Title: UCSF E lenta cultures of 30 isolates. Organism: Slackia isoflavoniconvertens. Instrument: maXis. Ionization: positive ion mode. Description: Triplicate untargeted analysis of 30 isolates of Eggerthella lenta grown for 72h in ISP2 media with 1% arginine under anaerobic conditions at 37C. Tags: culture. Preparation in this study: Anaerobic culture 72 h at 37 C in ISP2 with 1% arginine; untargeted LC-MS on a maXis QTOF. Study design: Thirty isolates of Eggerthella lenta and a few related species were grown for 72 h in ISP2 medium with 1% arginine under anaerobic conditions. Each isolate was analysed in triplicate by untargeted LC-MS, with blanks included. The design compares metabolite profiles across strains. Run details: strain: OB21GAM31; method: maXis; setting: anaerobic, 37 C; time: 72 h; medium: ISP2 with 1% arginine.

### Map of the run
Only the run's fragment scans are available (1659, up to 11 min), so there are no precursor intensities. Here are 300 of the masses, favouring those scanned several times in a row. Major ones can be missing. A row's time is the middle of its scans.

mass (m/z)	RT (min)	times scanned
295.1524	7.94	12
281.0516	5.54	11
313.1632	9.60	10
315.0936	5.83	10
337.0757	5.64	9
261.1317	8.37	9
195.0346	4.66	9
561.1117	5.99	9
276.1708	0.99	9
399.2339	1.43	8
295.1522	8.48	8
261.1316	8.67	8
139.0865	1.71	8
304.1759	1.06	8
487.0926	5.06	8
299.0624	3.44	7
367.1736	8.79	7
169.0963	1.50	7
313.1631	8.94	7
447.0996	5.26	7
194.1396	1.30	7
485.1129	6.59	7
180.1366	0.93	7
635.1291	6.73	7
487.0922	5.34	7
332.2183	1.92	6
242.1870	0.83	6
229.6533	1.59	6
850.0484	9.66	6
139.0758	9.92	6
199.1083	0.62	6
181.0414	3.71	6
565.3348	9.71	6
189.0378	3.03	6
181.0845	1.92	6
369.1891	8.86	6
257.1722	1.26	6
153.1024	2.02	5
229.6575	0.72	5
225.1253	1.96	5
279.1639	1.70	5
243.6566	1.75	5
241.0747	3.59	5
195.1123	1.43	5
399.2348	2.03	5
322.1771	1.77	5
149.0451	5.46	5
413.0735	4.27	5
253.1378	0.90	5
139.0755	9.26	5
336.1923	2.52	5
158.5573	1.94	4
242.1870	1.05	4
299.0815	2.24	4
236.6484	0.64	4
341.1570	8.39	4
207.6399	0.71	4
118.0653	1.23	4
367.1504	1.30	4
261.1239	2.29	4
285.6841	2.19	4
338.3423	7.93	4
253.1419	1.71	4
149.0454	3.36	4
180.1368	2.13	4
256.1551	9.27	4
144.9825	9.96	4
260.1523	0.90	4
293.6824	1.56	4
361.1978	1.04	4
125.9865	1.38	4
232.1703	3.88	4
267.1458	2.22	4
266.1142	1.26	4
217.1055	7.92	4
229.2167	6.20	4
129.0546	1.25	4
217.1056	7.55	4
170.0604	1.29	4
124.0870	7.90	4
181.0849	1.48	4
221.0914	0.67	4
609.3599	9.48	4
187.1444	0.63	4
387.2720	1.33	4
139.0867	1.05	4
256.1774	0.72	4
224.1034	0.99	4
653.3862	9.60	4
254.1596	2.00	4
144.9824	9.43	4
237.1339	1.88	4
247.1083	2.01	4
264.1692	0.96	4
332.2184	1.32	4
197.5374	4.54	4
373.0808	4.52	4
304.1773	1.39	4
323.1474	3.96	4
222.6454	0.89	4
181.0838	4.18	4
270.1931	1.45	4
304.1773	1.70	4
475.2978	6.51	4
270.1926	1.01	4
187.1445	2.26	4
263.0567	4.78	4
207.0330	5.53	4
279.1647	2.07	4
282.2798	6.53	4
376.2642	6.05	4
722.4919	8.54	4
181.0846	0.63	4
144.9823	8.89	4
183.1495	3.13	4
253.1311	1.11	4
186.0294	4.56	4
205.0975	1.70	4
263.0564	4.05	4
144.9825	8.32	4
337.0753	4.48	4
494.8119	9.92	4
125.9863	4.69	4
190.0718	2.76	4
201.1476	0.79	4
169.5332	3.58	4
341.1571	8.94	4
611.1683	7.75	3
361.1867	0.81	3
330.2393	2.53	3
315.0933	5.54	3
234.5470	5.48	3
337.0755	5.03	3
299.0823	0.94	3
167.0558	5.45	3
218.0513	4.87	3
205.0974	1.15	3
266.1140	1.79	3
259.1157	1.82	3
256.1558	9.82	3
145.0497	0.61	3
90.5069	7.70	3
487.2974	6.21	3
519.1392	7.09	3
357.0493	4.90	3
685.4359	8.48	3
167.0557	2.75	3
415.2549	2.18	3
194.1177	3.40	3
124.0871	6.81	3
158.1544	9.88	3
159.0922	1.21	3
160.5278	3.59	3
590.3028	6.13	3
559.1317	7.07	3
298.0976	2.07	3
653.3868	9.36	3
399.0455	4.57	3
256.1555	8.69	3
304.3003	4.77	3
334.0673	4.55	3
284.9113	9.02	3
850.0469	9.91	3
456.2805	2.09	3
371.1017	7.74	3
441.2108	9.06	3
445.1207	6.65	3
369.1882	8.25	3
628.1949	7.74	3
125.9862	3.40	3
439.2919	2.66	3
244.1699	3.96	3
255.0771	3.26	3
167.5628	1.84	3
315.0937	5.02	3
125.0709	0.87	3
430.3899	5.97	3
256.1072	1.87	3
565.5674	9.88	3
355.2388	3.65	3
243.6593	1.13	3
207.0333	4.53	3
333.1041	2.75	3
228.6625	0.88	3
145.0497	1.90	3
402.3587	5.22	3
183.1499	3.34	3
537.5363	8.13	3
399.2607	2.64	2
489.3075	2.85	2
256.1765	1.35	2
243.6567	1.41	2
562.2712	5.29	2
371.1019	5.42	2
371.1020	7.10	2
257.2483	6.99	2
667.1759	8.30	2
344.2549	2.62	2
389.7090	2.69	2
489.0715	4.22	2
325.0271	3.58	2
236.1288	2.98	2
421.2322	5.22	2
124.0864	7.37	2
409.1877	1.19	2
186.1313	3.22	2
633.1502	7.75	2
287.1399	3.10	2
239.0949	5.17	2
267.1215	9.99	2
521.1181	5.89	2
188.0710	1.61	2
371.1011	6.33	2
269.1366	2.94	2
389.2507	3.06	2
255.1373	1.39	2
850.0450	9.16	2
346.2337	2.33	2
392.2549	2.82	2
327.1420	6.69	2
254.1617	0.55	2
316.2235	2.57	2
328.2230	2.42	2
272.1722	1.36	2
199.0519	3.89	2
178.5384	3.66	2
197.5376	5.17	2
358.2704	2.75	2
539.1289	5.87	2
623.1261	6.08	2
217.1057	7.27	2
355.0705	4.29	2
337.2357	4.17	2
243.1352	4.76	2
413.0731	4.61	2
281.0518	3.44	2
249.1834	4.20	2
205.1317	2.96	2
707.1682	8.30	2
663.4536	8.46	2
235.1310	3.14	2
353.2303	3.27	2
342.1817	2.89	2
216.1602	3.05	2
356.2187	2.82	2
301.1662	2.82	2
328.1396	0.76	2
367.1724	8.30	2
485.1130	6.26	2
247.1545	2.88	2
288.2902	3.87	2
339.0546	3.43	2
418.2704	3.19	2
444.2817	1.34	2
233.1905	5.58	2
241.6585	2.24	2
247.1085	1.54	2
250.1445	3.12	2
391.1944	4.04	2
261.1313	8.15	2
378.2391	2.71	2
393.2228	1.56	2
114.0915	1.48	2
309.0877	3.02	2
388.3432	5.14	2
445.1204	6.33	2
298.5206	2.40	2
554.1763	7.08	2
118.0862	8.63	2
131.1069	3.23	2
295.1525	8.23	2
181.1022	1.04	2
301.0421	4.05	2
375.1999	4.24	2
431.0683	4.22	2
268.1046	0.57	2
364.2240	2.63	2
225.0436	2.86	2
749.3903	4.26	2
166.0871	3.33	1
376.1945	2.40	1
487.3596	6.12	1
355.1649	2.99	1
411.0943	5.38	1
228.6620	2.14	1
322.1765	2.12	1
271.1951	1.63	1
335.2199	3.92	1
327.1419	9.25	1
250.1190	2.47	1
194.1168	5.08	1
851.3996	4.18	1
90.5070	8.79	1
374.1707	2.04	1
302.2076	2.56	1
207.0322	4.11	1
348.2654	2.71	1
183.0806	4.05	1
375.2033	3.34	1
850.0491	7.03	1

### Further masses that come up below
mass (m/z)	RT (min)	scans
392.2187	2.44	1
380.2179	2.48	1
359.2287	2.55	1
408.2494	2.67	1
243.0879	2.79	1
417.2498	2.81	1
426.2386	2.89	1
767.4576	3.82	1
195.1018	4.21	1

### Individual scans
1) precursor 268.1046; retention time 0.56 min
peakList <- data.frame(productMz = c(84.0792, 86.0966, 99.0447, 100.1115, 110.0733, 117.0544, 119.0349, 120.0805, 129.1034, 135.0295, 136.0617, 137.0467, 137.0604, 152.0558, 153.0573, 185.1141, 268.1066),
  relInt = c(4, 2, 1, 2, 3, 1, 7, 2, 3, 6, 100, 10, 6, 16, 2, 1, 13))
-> [M+H]+ of C10H13N5O4, probably Adenosine, Nc1ncnc2c1ncn2C1OC(CO)C(O)C1O. (p = 0.76). Likely class: Purine nucleosides.
Assigned peaks:
  135.0295 = C5H3N4O+
  136.0617 = C5H6N5+ protonated adenine
  137.0467 = C5H5N4O+
  268.1066 = C10H14N5O4+ precursor
Structure candidates for C10H13N5O4 [M+H]+, most likely first:
  Adenosine, Nc1ncnc2c1ncn2C1OC(CO)C(O)C1O, p=0.76
  something else, p=0.24

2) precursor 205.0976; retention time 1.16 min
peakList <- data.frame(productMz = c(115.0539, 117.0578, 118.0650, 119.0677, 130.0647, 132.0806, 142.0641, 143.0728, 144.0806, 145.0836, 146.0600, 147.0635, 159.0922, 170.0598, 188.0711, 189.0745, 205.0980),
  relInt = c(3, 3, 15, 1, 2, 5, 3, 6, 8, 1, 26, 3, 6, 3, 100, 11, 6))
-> [M+H]+, C11H12N2O2, NC(Cc1c[nH]c2ccccc12)C(=O)O, Tryptophan [level 2] The spectrum does not separate it from O=C(O)CNCc1c[nH]c2ccccc12. (Organoheterocyclic compounds / Indoles and derivatives).
Assigned peaks:
  115.0539 = C9H7+ (loss of C2H6N2O2)
  118.0650 = C8H8N+ (loss of C3H5NO2)
  130.0647 = C9H8N+ (loss of C2H5NO2)
  132.0806 = C9H10N+ (loss of C2H3NO2)
  144.0806 = C10H10N+ (loss of CH3NO2)
  146.0600 = C9H8NO+ (loss of C2H5NO)
  159.0922 = C10H11N2+ (loss of CH2O2)
  170.0598 = C11H8NO+ (loss of H2O + NH3)
  188.0711 = C11H10NO2+ (loss of NH3)
  205.0980 = C11H13N2O2+ precursor

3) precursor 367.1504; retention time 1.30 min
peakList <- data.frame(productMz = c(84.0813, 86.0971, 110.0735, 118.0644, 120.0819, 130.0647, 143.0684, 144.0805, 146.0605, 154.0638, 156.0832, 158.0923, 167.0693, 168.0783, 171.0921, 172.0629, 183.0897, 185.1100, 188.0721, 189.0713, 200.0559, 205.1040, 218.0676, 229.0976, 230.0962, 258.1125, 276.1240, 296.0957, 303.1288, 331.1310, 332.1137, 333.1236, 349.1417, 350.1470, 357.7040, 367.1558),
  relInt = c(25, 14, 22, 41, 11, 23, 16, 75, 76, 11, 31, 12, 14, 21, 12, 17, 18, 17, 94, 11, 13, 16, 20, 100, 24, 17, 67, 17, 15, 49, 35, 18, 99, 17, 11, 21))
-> Likely 1-beta-D-Glucopyranosyl-L-tryptophan, NC(Cc1cn(C2OC(CO)C(O)C(O)C2O)c2ccccc12)C(=O)O or a close isomer (C17H22N2O7, [M+H]+). (p = 0.72).
Assigned peaks:
  84.0813 = C5H10N+
  86.0971 = C5H12N+
  118.0644 = C8H8N+
  120.0819 = C8H10N+
  130.0647 = C9H8N+
  144.0805 = C10H10N+
  146.0605 = C9H8NO+
  154.0638 = C8H10O3+•
  168.0783 = C9H12O3+•
  171.0921 = C11H11N2+
  172.0629 = C10H8N2O+•
  183.0897 = C9H13NO3+•
  188.0721 = C11H10NO2+
  189.0713 = C15H9+
  200.0559 = C8H10NO5+
  218.0676 = C8H12NO6+
  229.0976 = C13H13N2O2+
  258.1125 = C15H16NO3+
  276.1240 = C15H18NO4+ (loss of C2H5NO3)
  331.1310 = C17H19N2O5+ (loss of 2 H2O)
  332.1137 = C17H18NO6+ (loss of H2O + NH3)
  349.1417 = C17H21N2O6+ (loss of H2O)
Structure candidates for C17H22N2O7 [M+H]+, most likely first:
  1-beta-D-Glucopyranosyl-L-tryptophan, NC(Cc1cn(C2OC(CO)C(O)C(O)C2O)c2ccccc12)C(=O)O, p=0.18
  Tryptophan 2-C-mannoside, NC(Cc1c(C2OC(CO)C(O)C(O)C2O)[nH]c2ccccc12)C(=O)O, p=0.11
  something else, p=0.71

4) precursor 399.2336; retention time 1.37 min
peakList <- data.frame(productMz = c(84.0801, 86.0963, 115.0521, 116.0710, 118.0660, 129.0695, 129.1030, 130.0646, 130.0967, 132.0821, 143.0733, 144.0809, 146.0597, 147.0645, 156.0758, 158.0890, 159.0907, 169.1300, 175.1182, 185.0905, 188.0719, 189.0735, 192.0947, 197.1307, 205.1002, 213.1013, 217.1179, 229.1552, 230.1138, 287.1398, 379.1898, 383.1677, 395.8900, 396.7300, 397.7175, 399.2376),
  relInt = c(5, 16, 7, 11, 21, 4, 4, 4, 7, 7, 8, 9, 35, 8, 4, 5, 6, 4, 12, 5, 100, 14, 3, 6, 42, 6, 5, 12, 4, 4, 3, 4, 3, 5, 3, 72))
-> Tentatively Pyroglutamylisoleucylarginine, CCC(C)C(NC(=O)C1CCC(=O)N1)C(=O)NC(CCCN=C(N)N)C(=O)O or a related isomer (C17H30N6O5, [M+H]+). (p = 0.65).
Assigned peaks:
  84.0801 = C5H10N+
  86.0963 = C5H12N+
  116.0710 = C5H10NO2+
  118.0660 = C8H8N+
  129.1030 = C6H13N2O+
  130.0646 = C9H8N+
  144.0809 = C10H10N+
  146.0597 = C9H8NO+
  175.1182 = C6H15N4O2+
  188.0719 = C11H10NO2+
  217.1179 = C9H17N2O4+
  229.1552 = C11H21N2O3+
  230.1138 = C9H16N3O4+
  399.2376 = C17H31N6O5+ precursor

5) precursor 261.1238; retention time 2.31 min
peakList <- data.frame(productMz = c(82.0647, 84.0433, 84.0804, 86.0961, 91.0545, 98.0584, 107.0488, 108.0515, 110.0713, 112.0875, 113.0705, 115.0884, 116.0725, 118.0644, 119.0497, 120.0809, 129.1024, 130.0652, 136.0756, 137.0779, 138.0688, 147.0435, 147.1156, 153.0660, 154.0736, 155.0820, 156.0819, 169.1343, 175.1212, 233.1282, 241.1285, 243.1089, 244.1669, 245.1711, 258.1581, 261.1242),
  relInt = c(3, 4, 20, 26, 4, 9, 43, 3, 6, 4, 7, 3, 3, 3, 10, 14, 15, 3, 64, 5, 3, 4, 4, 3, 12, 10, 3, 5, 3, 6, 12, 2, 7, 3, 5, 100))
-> Tentatively cyclo(tyrosyl-prolyl), O=C1NC(Cc2ccc(O)cc2)C(=O)N2CCCC12 or a related isomer (C14H16N2O3, [M+H]+). (p = 0.67). Likely class: Carboxylic acids and derivatives.
Assigned peaks:
  84.0804 = C5H10N+
  86.0961 = C5H12N+
  91.0545 = C7H7+
  107.0488 = C7H7O+
  113.0705 = C5H9N2O+
  118.0644 = C8H8N+
  119.0497 = C8H7O+
  120.0809 = C8H10N+
  129.1024 = C6H13N2O+
  130.0652 = C9H8N+
  136.0756 = C8H10NO+
  147.0435 = C9H7O2+
  153.0660 = C7H9N2O2+
  154.0736 = C7H10N2O2+•
  155.0820 = C7H11N2O2+
  156.0819 = C11H10N+
  233.1282 = C13H17N2O2+ (loss of CO)
  261.1242 = C14H17N2O3+ precursor

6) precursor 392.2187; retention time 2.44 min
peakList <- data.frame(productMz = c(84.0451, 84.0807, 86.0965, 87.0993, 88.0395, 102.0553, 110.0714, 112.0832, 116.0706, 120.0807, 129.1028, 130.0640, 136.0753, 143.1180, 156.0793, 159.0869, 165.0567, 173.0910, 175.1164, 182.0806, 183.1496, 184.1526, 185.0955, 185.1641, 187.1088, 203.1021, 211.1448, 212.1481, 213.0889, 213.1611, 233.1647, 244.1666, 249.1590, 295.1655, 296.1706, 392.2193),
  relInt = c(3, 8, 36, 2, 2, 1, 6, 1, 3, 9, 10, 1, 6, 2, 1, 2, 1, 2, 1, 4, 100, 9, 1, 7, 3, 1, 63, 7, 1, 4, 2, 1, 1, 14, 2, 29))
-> Tentatively Pro-Leu-Tyr, CC(C)CC(NC(=O)C1CCCN1)C(=O)NC(Cc1ccc(O)cc1)C(=O)O or a related isomer (C20H29N3O5, [M+H]+). (p = 0.51).
Assigned peaks:
  84.0807 = C5H10N+
  86.0965 = C5H12N+
  110.0714 = C5H8N3+
  120.0807 = C8H10N+
  129.1028 = C6H13N2O+
  136.0753 = C8H10NO+
  183.1496 = C10H19N2O+
  185.1641 = C10H21N2O+
  211.1448 = C11H19N2O2+
  295.1655 = C15H23N2O4+ (loss of C5H7NO)
  392.2193 = C20H30N3O5+ precursor
Structure candidates for C20H29N3O5 [M+H]+, most likely first:
  Pro-Leu-Tyr, CC(C)CC(NC(=O)C1CCCN1)C(=O)NC(Cc1ccc(O)cc1)C(=O)O, p=0.13
  Pro-Ile-Tyr, CCC(C)C(NC(=O)C1CCCN1)C(=O)NC(Cc1ccc(O)cc1)C(=O)O, p=0.07
  something else, p=0.80

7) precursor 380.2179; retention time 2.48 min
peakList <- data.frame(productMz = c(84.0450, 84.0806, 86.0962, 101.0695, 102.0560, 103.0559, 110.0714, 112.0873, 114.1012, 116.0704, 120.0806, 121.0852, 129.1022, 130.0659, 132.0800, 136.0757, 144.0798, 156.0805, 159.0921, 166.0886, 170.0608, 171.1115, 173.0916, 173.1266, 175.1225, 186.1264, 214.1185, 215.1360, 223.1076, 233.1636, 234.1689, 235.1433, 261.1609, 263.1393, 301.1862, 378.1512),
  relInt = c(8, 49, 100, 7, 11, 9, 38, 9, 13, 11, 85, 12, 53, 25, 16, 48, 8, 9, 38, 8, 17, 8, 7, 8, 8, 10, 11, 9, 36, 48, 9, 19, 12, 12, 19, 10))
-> Tentatively Leu-Phe-Thr, CC(C)CC(N)C(=O)NC(Cc1ccccc1)C(=O)NC(C(=O)O)C(C)O or a related isomer (C19H29N3O5, [M+H]+). (p = 0.52).
Assigned peaks:
  84.0450 = C4H6NO+
  84.0806 = C5H10N+
  86.0962 = C5H12N+
  102.0560 = C4H8NO2+
  110.0714 = C5H8N3+
  112.0873 = C5H10N3+
  116.0704 = C5H10NO2+
  120.0806 = C8H10N+
  129.1022 = C6H13N2O+
  130.0659 = C9H8N+
  132.0800 = C9H10N+
  136.0757 = C8H10NO+
  156.0805 = C11H10N+
  159.0921 = C10H11N2+
  170.0608 = C11H8NO+
  173.0916 = C7H13N2O3+
  175.1225 = C11H15N2+
  214.1185 = C9H16N3O3+
  223.1076 = C11H15N2O3+
  235.1433 = C13H19N2O2+
  261.1609 = C15H21N2O2+
  263.1393 = C14H19N2O3+
Structure candidates for C19H29N3O5 [M+H]+, most likely first:
  Leu-Phe-Thr, CC(C)CC(N)C(=O)NC(Cc1ccccc1)C(=O)NC(C(=O)O)C(C)O, p=0.10
  something else, p=0.90

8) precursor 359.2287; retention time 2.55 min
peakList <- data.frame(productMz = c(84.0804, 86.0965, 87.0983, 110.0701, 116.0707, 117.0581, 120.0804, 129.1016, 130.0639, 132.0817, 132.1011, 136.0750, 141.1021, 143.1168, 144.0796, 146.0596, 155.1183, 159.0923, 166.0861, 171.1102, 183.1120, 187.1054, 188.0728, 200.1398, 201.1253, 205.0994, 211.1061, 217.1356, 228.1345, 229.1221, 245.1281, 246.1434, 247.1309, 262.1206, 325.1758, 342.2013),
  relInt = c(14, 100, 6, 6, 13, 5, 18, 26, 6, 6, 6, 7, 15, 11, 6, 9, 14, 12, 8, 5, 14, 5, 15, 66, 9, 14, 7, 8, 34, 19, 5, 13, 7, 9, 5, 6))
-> Tentatively Leu-Asn-Ile, CCC(C)C(NC(=O)C(CC(N)=O)NC(=O)C(N)CC(C)C)C(=O)O or a related isomer (C16H30N4O5, [M+H]+). (p = 0.51).
Assigned peaks:
  84.0804 = C5H10N+
  86.0965 = C5H12N+
  116.0707 = C5H10NO2+
  120.0804 = C8H10N+
  129.1016 = C6H13N2O+
  132.0817 = C9H10N+
  141.1021 = C7H13N2O+
  146.0596 = C9H8NO+
  155.1183 = C8H15N2O+
  159.0923 = C10H11N2+
  166.0861 = C9H12NO2+
  183.1120 = C9H15N2O2+
  200.1398 = C9H18N3O2+
  228.1345 = C10H18N3O3+
  245.1281 = C14H17N2O2+
  342.2013 = C16H28N3O5+ (loss of NH3)

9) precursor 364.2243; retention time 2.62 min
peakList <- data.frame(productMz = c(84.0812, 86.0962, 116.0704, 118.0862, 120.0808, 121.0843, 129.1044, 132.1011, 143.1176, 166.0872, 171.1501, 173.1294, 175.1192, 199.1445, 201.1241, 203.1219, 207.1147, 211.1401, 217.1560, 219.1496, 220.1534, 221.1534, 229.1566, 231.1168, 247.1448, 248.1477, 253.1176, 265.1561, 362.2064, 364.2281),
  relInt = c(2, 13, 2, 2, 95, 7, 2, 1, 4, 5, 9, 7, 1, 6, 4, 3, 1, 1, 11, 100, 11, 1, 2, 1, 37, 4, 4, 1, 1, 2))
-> Tentatively Val-Phe-Val, CC(C)C(N)C(=O)NC(Cc1ccccc1)C(=O)NC(C(=O)O)C(C)C or a related isomer (C19H29N3O4, [M+H]+). (p = 0.52). Likely class: Polypeptides.
Assigned peaks:
  86.0962 = C5H12N+
  120.0808 = C8H10N+
  166.0872 = C9H12NO2+
  171.1501 = C9H19N2O+
  173.1294 = C8H17N2O2+
  199.1445 = C10H19N2O2+
  201.1241 = C9H17N2O3+
  217.1560 = C10H21N2O3+
  219.1496 = C13H19N2O+
  247.1448 = C14H19N2O2+
  364.2281 = C19H30N3O4+ precursor

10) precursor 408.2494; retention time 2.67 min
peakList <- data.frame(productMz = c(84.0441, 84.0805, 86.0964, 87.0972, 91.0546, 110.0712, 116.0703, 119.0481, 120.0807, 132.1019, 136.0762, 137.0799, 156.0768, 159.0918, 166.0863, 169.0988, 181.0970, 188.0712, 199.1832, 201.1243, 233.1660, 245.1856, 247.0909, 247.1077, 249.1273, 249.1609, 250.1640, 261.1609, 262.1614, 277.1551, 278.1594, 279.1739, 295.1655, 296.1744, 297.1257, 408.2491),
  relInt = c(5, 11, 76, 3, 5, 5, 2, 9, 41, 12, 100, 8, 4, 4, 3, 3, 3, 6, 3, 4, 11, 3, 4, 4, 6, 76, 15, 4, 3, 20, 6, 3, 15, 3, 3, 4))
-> Tentatively Tyr-Leu-Ile, CCC(C)C(NC(=O)C(CC(C)C)NC(=O)C(N)Cc1ccc(O)cc1)C(=O)O or a related isomer (C21H33N3O5, [M+H]+). (p = 0.52).
Assigned peaks:
  84.0441 = C4H6NO+
  84.0805 = C5H10N+
  86.0964 = C5H12N+
  91.0546 = C7H7+
  110.0712 = C5H8N3+
  120.0807 = C8H10N+
  132.1019 = C6H14NO2+
  136.0762 = C8H10NO+
  156.0768 = C6H10N3O2+
  159.0918 = C10H11N2+
  188.0712 = C11H10NO2+
  233.1660 = C14H21N2O+
  249.1273 = C18H17O+
  249.1609 = C14H21N2O2+
  277.1551 = C15H21N2O3+
  295.1655 = C15H23N2O4+
  408.2491 = C21H34N3O5+ precursor

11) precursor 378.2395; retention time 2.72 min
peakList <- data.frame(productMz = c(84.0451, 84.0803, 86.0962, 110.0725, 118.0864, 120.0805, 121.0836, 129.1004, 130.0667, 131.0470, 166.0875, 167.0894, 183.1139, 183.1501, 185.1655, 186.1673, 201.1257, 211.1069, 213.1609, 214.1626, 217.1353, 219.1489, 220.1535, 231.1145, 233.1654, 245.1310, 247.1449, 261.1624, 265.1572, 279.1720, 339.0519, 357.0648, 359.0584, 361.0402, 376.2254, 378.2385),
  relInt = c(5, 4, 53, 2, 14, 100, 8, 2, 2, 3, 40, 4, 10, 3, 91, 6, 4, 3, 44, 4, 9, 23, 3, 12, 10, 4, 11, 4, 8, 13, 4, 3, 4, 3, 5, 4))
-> Tentatively Val-Leu-Phe, CC(C)CC(NC(=O)C(N)C(C)C)C(=O)NC(Cc1ccccc1)C(=O)O or a related isomer (C20H31N3O4, [M+H]+). (p = 0.51).
Assigned peaks:
  84.0451 = C4H6NO+
  84.0803 = C5H10N+
  86.0962 = C5H12N+
  118.0864 = C5H12NO2+
  120.0805 = C8H10N+
  166.0875 = C9H12NO2+
  183.1139 = C9H15N2O2+
  185.1655 = C10H21N2O+
  213.1609 = C11H21N2O2+
  217.1353 = C13H17N2O+
  219.1489 = C13H19N2O+
  231.1145 = C13H15N2O2+
  233.1654 = C14H21N2O+
  247.1449 = C14H19N2O2+
  279.1720 = C15H23N2O3+ (loss of C5H9NO)
  378.2385 = C20H32N3O4+ precursor

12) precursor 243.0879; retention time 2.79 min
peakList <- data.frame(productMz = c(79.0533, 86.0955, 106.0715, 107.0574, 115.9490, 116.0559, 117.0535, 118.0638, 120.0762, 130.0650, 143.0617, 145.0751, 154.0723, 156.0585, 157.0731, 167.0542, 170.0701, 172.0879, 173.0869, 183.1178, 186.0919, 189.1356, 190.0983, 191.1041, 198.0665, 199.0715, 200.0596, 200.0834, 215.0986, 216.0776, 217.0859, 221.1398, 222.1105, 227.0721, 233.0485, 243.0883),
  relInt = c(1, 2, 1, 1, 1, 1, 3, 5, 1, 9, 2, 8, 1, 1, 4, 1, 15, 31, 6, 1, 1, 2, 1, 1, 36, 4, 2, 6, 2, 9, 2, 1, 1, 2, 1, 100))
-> [M+H]+ of C12H10N4O2, probably lumichrome, Cc1cc2nc3[nH]c(=O)[nH]c(=O)c3nc2cc1C. (p = 0.90). Likely class: Pteridines and derivatives.
Assigned peaks:
  130.0650 = C9H8N+
  143.0617 = C9H7N2+
  172.0879 = C10H10N3+ (loss of C2HNO2)
  198.0665 = C11H8N3O+ (loss of CH3NO)
  200.0834 = C11H10N3O+ (loss of HNCO)
  216.0776 = C11H10N3O2+ (loss of HCN)
  243.0883 = C12H11N4O2+ precursor
Structure candidates for C12H10N4O2 [M+H]+, most likely first:
  lumichrome, Cc1cc2nc3[nH]c(=O)[nH]c(=O)c3nc2cc1C, p=0.90
  something else, p=0.10

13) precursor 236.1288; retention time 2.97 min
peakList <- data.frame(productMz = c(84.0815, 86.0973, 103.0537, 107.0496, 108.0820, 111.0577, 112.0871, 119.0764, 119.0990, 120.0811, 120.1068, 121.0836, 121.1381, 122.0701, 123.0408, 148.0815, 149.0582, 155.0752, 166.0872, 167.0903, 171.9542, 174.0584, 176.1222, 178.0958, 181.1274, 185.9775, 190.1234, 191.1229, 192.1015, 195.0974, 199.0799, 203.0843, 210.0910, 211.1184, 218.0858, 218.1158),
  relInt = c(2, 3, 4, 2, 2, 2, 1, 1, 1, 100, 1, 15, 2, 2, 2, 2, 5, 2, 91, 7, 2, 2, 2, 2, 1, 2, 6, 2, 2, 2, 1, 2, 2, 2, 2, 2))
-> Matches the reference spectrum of Phe-C4:0. Formula C13H17NO3, ion [M+H]+, structure CCCC(=O)NC(Cc1ccccc1)C(=O)O. Isomers are not excluded.
Assigned peaks:
  103.0537 = C8H7+
  107.0496 = C7H7O+
  120.0811 = C8H10N+ phenylalanine immonium
  166.0872 = C9H12NO2+ (*NC(Cc1ccccc1)C(=O)O)
  190.1234 = C12H16NO+ (loss of CH2O2)

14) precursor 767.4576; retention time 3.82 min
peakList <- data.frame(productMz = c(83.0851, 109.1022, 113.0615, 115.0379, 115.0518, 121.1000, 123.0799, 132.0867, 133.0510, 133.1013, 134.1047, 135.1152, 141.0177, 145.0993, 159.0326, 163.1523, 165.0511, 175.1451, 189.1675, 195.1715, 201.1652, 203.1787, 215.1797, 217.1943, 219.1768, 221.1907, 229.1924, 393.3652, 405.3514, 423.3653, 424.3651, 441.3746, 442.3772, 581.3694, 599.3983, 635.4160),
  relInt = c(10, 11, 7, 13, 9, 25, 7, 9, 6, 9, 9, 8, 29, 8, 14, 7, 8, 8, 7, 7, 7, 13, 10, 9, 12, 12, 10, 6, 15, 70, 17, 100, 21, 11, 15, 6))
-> Likely Soyasaponin IV, CC1(C)CC(O)C2(C)CCC3(C)C(=CCC4C5(C)CCC(OC6OC(C(=O)O)C(O)C(O)C6OC6OCC(O)C(O)C6O)C(C)(CO)C5CCC43C)C2C1 or a close isomer (C41H66O13, [M+H]+). (p = 0.79).
Assigned peaks:
  83.0851 = C6H11+
  109.1022 = C8H13+
  123.0799 = C8H11O+
  133.1013 = C10H13+
  141.0177 = C6H5O4+
  201.1652 = C15H21+
  203.1787 = C15H23+
  215.1797 = C16H23+
  217.1943 = C16H25+
  221.1907 = C15H25O+
  405.3514 = C30H45+
  423.3653 = C30H47O+
  441.3746 = C30H49O2+
  581.3694 = C32H53O9+
  635.4160 = C36H59O9+
Structure candidates for C41H66O13 [M+H]+, most likely first:
  Soyasaponin IV, CC1(C)CC(O)C2(C)CCC3(C)C(=CCC4C5(C)CCC(OC6OC(C(=O)O)C(O)C(O)C6OC6OCC(O)C(O)C6O)C(C)(CO)C5CCC43C)C2C1, p=0.17
  CC1(C)CC(O)C2(C)CCC3(C)C(=CCC4C5(C)CCC(OC6OC(C(=O)O)C(O)C(O)C6OC6OC(CO)C(O)C6O)C(C)(CO)C5CCC43C)C2C1, p=0.03
  something else, p=0.80

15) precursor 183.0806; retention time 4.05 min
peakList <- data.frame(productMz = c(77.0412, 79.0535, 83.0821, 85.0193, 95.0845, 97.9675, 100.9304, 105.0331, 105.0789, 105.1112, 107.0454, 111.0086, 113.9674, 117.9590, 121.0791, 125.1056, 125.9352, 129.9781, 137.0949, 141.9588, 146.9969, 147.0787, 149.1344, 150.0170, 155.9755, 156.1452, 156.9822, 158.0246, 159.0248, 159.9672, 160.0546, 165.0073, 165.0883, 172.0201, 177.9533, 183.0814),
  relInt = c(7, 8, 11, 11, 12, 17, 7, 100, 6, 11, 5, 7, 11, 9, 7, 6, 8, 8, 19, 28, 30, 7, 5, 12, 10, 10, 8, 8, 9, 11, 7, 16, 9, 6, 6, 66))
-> Tentatively Benzophenone, O=C(c1ccccc1)c1ccccc1 (C13H10O, [M+H]+).

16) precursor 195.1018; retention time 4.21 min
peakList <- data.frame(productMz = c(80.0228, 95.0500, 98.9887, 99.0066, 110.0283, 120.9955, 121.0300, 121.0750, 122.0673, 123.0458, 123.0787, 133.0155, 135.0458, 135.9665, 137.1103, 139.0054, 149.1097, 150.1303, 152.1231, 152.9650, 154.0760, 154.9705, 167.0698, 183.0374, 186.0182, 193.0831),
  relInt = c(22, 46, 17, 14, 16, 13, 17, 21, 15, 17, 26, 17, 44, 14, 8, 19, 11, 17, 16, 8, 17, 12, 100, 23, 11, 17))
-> Tentatively Butyl paraben, CCCCOC(=O)c1ccc(O)cc1 (C11H14O3, [M+H]+).

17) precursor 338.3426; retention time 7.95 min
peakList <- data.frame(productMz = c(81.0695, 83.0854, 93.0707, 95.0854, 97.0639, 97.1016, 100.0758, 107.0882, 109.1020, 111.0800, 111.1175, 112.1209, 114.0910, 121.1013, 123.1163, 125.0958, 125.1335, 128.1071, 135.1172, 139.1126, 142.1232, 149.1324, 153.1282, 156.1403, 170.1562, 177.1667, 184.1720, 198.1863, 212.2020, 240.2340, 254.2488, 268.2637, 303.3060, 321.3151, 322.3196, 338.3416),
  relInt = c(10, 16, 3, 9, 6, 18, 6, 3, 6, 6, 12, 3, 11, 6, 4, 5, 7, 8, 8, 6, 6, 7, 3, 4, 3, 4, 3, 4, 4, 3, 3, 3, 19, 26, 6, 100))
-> C22H43NO, seen as [M+H]+: FA 22:1 amide. Compound class: fatty acid amide.
Assigned peaks:
  81.0695 = C6H9+
  83.0854 = C6H11+
  93.0707 = C7H9+
  95.0854 = C7H11+
  97.0639 = C6H9O+
  97.1016 = C7H13+
  100.0758 = C5H10NO+
  109.1020 = C8H13+
  111.0800 = C7H11O+
  111.1175 = C8H15+
  114.0910 = C6H12NO+
  121.1013 = C9H13+
  123.1163 = C9H15+
  125.0958 = C8H13O+
  125.1335 = C9H17+
  128.1071 = C7H14NO+
  135.1172 = C10H15+
  139.1126 = C9H15O+
  142.1232 = C8H16NO+
  149.1324 = C11H17+
  153.1282 = C10H17O+
  198.1863 = C12H24NO+
  212.2020 = C13H26NO+
  240.2340 = C15H30NO+ (loss of C7H14)
  254.2488 = C16H32NO+ (loss of C6H12)
  268.2637 = C17H34NO+ (loss of C5H10)
  303.3060 = C22H39+ (loss of H2O + NH3)
  321.3151 = C22H41O+ (loss of NH3)
  338.3416 = C22H44NO+ precursor

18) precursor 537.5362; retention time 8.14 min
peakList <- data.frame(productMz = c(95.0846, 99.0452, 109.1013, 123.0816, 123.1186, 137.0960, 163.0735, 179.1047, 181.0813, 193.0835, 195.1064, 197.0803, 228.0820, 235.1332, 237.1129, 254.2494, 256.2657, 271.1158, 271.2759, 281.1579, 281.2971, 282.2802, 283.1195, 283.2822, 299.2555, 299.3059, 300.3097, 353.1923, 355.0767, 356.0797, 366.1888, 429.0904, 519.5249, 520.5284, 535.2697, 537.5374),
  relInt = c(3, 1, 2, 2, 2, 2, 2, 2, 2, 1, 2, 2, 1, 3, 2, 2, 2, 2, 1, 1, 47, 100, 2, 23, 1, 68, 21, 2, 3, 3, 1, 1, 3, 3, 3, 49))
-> Tentatively N-[2-(hexadecanoylamino)ethyl]hexadecanamide, CCCCCCCCCCCCCCCC(=O)NCCNC(=O)CCCCCCCCCCCCCCC or a related isomer (C34H68N2O2, [M+H]+). (p = 0.66). Likely class: Fatty Acyls.
Assigned peaks:
  281.2971 = C18H37N2+
  282.2802 = C18H36NO+
  299.3059 = C18H39N2O+
  537.5374 = C34H69N2O2+ precursor

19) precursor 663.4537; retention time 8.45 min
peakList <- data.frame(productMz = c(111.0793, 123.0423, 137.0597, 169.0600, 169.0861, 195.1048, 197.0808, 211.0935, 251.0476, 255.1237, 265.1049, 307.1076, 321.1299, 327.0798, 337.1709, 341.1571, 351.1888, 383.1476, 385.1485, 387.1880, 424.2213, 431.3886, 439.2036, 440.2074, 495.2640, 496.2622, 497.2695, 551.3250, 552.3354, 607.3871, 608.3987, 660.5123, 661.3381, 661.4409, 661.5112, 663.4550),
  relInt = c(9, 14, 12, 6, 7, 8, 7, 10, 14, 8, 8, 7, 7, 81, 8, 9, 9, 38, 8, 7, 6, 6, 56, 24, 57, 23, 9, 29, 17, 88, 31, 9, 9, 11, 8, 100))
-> [M+H]+ of C42H63O4P, probably Tris(2,4-di-tert-butylphenyl)phosphate, CC(C)(C)c1ccc(OP(=O)(Oc2ccc(C(C)(C)C)cc2C(C)(C)C)Oc2ccc(C(C)(C)C)cc2C(C)(C)C)c(C(C)(C)C)c1.

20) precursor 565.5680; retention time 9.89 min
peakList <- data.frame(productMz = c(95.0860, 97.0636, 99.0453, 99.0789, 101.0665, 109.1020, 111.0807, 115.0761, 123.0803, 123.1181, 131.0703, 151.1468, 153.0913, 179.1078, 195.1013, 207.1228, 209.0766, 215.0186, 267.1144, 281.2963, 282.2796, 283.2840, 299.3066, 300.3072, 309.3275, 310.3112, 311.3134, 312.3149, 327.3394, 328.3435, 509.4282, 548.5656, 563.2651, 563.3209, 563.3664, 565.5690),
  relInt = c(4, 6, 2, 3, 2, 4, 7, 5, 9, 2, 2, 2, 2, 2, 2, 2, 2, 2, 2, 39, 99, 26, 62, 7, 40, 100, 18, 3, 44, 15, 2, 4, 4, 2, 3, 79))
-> Likely N-[2-(hexadecanoylamino)ethyl]octadecanamide, CCCCCCCCCCCCCCCCCC(=O)NCCNC(=O)CCCCCCCCCCCCCCC or a close isomer (C36H72N2O2, [M+H]+). (p = 0.72).
Assigned peaks:
  109.1020 = C8H13+
  111.0807 = C7H11O+
  115.0761 = C6H11O2+
  123.0803 = C8H11O+
  281.2963 = C18H37N2+
  282.2796 = C18H36NO+
  299.3066 = C18H39N2O+
  309.3275 = C20H41N2+
  310.3112 = C20H40NO+
  327.3394 = C20H43N2O+
  565.5690 = C36H73N2O2+ precursor

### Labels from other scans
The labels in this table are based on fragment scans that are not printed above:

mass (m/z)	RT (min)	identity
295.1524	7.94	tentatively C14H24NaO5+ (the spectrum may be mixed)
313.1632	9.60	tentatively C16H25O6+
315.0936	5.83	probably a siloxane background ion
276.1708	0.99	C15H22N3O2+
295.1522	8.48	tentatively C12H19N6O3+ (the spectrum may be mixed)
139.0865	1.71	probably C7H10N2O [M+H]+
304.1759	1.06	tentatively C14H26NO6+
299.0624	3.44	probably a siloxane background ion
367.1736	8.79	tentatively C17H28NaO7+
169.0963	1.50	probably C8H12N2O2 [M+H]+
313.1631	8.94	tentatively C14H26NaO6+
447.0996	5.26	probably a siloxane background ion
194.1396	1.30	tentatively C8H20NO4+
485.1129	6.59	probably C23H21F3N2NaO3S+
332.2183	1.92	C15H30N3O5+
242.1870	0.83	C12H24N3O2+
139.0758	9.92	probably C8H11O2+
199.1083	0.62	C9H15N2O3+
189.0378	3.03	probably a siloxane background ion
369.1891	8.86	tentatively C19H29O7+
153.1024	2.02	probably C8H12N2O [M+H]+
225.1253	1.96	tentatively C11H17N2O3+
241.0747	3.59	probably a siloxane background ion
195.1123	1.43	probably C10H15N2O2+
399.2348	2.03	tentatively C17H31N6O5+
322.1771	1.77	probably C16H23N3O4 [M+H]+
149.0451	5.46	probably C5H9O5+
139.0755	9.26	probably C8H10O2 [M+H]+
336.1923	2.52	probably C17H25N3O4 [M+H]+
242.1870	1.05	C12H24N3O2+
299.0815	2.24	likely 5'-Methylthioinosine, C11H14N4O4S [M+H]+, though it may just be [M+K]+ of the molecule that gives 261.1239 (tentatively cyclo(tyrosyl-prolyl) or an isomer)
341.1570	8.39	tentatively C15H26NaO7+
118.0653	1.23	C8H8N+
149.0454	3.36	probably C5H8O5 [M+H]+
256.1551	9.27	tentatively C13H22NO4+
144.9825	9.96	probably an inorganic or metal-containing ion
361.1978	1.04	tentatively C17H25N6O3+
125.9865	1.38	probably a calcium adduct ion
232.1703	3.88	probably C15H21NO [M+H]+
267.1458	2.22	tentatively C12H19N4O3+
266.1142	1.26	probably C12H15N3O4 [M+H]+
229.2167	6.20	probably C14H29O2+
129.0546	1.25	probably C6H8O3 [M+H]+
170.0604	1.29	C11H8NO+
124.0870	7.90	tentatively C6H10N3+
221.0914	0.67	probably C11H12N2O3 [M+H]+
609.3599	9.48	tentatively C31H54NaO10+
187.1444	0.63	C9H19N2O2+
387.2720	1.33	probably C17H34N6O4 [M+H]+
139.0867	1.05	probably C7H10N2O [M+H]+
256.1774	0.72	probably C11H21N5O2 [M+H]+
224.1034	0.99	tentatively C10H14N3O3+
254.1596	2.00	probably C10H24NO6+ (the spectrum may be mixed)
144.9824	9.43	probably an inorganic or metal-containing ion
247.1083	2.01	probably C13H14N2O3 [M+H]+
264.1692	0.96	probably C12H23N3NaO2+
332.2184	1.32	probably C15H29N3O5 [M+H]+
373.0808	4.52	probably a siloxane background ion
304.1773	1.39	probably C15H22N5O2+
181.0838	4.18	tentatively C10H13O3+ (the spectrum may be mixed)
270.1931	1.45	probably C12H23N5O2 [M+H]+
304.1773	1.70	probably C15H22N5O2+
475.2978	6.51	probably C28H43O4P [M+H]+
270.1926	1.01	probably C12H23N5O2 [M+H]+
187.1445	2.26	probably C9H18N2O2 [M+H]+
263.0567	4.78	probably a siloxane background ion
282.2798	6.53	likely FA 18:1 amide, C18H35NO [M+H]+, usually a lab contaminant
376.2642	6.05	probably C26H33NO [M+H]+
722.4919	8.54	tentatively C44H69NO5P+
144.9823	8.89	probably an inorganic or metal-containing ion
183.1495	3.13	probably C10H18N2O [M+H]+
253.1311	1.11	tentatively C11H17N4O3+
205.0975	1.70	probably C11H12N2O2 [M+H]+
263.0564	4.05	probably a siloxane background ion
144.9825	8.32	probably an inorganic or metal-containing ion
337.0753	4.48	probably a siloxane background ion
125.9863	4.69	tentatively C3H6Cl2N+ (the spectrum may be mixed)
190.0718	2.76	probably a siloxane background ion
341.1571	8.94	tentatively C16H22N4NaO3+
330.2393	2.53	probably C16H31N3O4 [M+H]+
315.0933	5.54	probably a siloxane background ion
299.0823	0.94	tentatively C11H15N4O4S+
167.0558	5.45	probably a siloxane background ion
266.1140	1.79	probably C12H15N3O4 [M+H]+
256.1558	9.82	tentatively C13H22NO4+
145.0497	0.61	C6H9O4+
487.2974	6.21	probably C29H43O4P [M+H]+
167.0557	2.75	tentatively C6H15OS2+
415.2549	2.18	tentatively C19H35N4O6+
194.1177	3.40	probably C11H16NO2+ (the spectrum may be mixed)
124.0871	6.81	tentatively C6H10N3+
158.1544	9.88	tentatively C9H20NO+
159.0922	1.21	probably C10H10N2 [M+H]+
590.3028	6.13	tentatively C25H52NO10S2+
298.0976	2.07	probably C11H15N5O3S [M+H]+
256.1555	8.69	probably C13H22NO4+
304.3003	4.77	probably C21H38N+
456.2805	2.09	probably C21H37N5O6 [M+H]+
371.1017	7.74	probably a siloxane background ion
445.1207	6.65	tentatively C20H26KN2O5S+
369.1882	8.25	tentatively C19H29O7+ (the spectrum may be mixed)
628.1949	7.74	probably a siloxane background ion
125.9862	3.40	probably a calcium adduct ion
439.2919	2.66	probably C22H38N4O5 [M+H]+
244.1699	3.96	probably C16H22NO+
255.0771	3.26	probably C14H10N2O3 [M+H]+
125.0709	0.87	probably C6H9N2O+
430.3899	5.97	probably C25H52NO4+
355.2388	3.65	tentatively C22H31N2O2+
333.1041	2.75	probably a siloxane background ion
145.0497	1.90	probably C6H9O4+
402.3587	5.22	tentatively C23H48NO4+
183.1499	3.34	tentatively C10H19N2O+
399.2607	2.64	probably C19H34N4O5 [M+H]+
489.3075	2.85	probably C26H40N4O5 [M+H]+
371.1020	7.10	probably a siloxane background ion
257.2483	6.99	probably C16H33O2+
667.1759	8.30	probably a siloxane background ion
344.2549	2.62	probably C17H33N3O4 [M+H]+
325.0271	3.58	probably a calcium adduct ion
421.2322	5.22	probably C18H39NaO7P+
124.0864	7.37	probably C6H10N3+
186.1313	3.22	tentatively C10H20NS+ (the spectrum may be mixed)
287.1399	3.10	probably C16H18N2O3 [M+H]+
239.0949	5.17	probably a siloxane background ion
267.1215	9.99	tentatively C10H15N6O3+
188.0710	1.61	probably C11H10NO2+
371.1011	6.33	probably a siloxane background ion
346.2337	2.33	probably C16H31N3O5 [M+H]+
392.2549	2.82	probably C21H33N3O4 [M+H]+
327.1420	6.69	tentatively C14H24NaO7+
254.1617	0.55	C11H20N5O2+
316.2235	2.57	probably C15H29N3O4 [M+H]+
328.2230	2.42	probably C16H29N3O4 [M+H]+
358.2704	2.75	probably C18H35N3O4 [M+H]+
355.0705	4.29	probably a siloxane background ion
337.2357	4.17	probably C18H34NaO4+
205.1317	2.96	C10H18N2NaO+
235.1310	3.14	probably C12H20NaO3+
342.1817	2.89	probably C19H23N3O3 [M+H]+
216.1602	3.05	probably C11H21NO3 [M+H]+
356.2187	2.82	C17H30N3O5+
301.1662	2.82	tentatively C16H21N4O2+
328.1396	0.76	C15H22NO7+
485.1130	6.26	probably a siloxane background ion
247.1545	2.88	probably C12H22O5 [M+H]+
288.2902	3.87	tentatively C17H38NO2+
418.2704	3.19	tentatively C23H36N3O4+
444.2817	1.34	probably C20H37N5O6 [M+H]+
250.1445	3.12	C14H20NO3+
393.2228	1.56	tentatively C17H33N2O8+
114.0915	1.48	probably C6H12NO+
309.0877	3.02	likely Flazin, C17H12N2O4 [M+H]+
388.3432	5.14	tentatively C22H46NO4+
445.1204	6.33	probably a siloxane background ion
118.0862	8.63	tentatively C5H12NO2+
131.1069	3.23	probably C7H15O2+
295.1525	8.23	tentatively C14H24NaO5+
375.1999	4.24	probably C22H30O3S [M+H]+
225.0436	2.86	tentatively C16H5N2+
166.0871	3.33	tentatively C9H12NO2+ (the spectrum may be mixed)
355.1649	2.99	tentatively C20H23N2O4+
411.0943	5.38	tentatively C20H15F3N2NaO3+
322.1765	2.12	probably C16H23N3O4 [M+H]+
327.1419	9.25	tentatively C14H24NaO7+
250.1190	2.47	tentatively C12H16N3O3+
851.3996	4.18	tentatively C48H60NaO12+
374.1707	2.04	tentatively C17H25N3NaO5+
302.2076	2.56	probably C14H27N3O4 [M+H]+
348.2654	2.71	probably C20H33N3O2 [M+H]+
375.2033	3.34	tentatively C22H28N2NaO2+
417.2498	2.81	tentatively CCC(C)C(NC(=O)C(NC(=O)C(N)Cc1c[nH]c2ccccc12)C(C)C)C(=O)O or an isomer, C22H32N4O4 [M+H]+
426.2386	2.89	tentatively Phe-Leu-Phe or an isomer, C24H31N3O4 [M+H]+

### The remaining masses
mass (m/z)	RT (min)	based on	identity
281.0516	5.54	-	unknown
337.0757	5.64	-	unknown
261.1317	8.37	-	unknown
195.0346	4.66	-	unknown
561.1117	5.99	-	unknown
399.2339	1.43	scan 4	tentatively Pyroglutamylisoleucylarginine or an isomer, C17H30N6O5 [M+H]+
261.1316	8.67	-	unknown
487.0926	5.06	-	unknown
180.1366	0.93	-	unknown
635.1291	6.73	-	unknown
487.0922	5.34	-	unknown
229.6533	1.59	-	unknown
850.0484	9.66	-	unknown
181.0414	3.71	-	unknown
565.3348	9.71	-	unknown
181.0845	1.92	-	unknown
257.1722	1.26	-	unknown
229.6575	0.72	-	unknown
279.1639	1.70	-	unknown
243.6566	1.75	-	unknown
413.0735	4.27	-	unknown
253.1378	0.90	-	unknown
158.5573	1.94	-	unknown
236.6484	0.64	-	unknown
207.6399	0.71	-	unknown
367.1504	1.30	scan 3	likely 1-beta-D-Glucopyranosyl-L-tryptophan or an isomer, C17H22N2O7 [M+H]+
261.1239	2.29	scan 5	tentatively cyclo(tyrosyl-prolyl) or an isomer, C14H16N2O3 [M+H]+
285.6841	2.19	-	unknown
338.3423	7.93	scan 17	putatively FA 22:1 amide, C22H43NO [M+H]+, usually a lab contaminant
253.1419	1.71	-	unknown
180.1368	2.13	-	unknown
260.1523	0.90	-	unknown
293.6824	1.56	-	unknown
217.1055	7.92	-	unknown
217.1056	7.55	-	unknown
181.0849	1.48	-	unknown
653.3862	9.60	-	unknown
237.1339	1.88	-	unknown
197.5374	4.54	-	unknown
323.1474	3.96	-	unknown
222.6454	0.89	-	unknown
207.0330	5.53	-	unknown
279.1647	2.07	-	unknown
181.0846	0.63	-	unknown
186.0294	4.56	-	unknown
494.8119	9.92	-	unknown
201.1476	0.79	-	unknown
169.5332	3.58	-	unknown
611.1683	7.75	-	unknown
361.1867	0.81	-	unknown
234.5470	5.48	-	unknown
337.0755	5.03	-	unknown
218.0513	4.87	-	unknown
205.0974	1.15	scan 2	putatively Tryptophan or an isomer, C11H12N2O2 [M+H]+
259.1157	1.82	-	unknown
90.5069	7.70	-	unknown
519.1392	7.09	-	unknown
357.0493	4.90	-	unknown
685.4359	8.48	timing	probably [M+Na]+ of the molecule that gives 663.4536 (likely Tris(2,4-di-tert-butylphenyl)phosphate), usually a lab contaminant
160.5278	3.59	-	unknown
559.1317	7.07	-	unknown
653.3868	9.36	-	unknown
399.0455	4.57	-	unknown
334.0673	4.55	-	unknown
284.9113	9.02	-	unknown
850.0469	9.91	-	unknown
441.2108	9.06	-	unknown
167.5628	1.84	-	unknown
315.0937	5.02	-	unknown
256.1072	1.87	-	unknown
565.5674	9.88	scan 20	likely N-[2-(hexadecanoylamino)ethyl]octadecanamide or an isomer, C36H72N2O2 [M+H]+, usually a lab contaminant
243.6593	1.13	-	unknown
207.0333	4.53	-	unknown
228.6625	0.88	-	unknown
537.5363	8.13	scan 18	tentatively N-[2-(hexadecanoylamino)ethyl]hexadecanamide or an isomer, C34H68N2O2 [M+H]+, usually a lab contaminant
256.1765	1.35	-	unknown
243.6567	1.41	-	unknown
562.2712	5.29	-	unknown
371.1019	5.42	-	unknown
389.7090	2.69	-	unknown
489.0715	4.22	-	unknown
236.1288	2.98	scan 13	putatively Phe-C4:0, C13H17NO3 [M+H]+
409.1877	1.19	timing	probably [2M+H]+ of the molecule that gives 205.0974 (putatively Tryptophan or an isomer)
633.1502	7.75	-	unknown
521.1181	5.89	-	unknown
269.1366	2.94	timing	probably [M+Na]+ of the molecule that gives 247.1545 (C12H22O5)
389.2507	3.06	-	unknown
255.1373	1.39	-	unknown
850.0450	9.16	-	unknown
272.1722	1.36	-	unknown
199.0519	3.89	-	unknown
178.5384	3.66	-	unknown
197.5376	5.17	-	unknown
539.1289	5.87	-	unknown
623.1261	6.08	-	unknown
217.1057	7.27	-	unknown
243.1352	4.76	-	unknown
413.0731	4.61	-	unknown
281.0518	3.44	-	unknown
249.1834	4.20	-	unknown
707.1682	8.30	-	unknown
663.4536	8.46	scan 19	likely Tris(2,4-di-tert-butylphenyl)phosphate, C42H63O4P [M+H]+, usually a lab contaminant
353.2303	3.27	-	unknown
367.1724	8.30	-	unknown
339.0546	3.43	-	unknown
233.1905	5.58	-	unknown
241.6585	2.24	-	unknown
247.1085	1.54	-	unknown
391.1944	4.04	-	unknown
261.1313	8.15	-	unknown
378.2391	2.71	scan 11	tentatively Val-Leu-Phe or an isomer, C20H31N3O4 [M+H]+
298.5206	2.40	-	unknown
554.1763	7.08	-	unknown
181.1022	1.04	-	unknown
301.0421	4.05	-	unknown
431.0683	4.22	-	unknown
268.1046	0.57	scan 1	likely Adenosine, C10H13N5O4 [M+H]+
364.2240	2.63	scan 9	tentatively Val-Phe-Val or an isomer, C19H29N3O4 [M+H]+
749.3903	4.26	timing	probably [2M+H]+ of the molecule that gives 375.1999 (C22H30O3S)
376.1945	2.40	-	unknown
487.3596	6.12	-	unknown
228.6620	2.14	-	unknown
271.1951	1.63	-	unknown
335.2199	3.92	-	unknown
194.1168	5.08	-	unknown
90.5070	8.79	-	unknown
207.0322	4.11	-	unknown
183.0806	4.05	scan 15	tentatively Benzophenone, C13H10O [M+H]+, usually a lab contaminant
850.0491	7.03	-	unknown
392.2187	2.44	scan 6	tentatively Pro-Leu-Tyr or an isomer, C20H29N3O5 [M+H]+
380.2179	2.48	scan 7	tentatively Leu-Phe-Thr or an isomer, C19H29N3O5 [M+H]+
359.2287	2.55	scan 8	tentatively Leu-Asn-Ile or an isomer, C16H30N4O5 [M+H]+
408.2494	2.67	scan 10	tentatively Tyr-Leu-Ile or an isomer, C21H33N3O5 [M+H]+
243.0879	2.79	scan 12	likely lumichrome, C12H10N4O2 [M+H]+
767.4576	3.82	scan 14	likely Soyasaponin IV or an isomer, C41H66O13 [M+H]+
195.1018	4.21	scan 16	tentatively Butyl paraben, C11H14O3 [M+H]+

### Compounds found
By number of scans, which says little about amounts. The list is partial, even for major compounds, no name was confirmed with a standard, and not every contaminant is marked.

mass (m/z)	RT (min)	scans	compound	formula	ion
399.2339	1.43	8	tentatively Pyroglutamylisoleucylarginine or an isomer	C17H30N6O5	[M+H]+
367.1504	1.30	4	likely 1-beta-D-Glucopyranosyl-L-tryptophan or an isomer	C17H22N2O7	[M+H]+
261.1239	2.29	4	tentatively cyclo(tyrosyl-prolyl) or an isomer	C14H16N2O3	[M+H]+
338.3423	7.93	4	putatively FA 22:1 amide, usually a lab contaminant	C22H43NO	[M+H]+
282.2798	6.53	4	likely FA 18:1 amide, usually a lab contaminant	C18H35NO	[M+H]+
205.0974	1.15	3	putatively Tryptophan or an isomer	C11H12N2O2	[M+H]+
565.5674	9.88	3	likely N-[2-(hexadecanoylamino)ethyl]octadecanamide or an isomer, usually a lab contaminant	C36H72N2O2	[M+H]+
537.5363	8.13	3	tentatively N-[2-(hexadecanoylamino)ethyl]hexadecanamide or an isomer, usually a lab contaminant	C34H68N2O2	[M+H]+
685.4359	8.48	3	likely Tris(2,4-di-tert-butylphenyl)phosphate, usually a lab contaminant	C42H63O4P	probably [M+Na]+
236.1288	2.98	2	putatively Phe-C4:0	C13H17NO3	[M+H]+
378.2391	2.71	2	tentatively Val-Leu-Phe or an isomer	C20H31N3O4	[M+H]+
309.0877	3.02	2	likely Flazin	C17H12N2O4	[M+H]+
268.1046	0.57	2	likely Adenosine	C10H13N5O4	[M+H]+
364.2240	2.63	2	tentatively Val-Phe-Val or an isomer	C19H29N3O4	[M+H]+
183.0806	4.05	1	tentatively Benzophenone, usually a lab contaminant	C13H10O	[M+H]+
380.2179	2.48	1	tentatively Leu-Phe-Thr or an isomer	C19H29N3O5	[M+H]+
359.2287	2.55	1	tentatively Leu-Asn-Ile or an isomer	C16H30N4O5	[M+H]+
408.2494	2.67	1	tentatively Tyr-Leu-Ile or an isomer	C21H33N3O5	[M+H]+
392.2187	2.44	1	tentatively Pro-Leu-Tyr or an isomer	C20H29N3O5	[M+H]+
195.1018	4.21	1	tentatively Butyl paraben	C11H14O3	[M+H]+
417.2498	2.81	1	tentatively CCC(C)C(NC(=O)C(NC(=O)C(N)Cc1c[nH]c2ccccc12)C(C)C)C(=O)O or an isomer	C22H32N4O4	[M+H]+
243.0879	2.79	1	likely lumichrome	C12H10N4O2	[M+H]+
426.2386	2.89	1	tentatively Phe-Leu-Phe or an isomer	C24H31N3O4	[M+H]+
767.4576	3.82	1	likely Soyasaponin IV or an isomer	C41H66O13	[M+H]+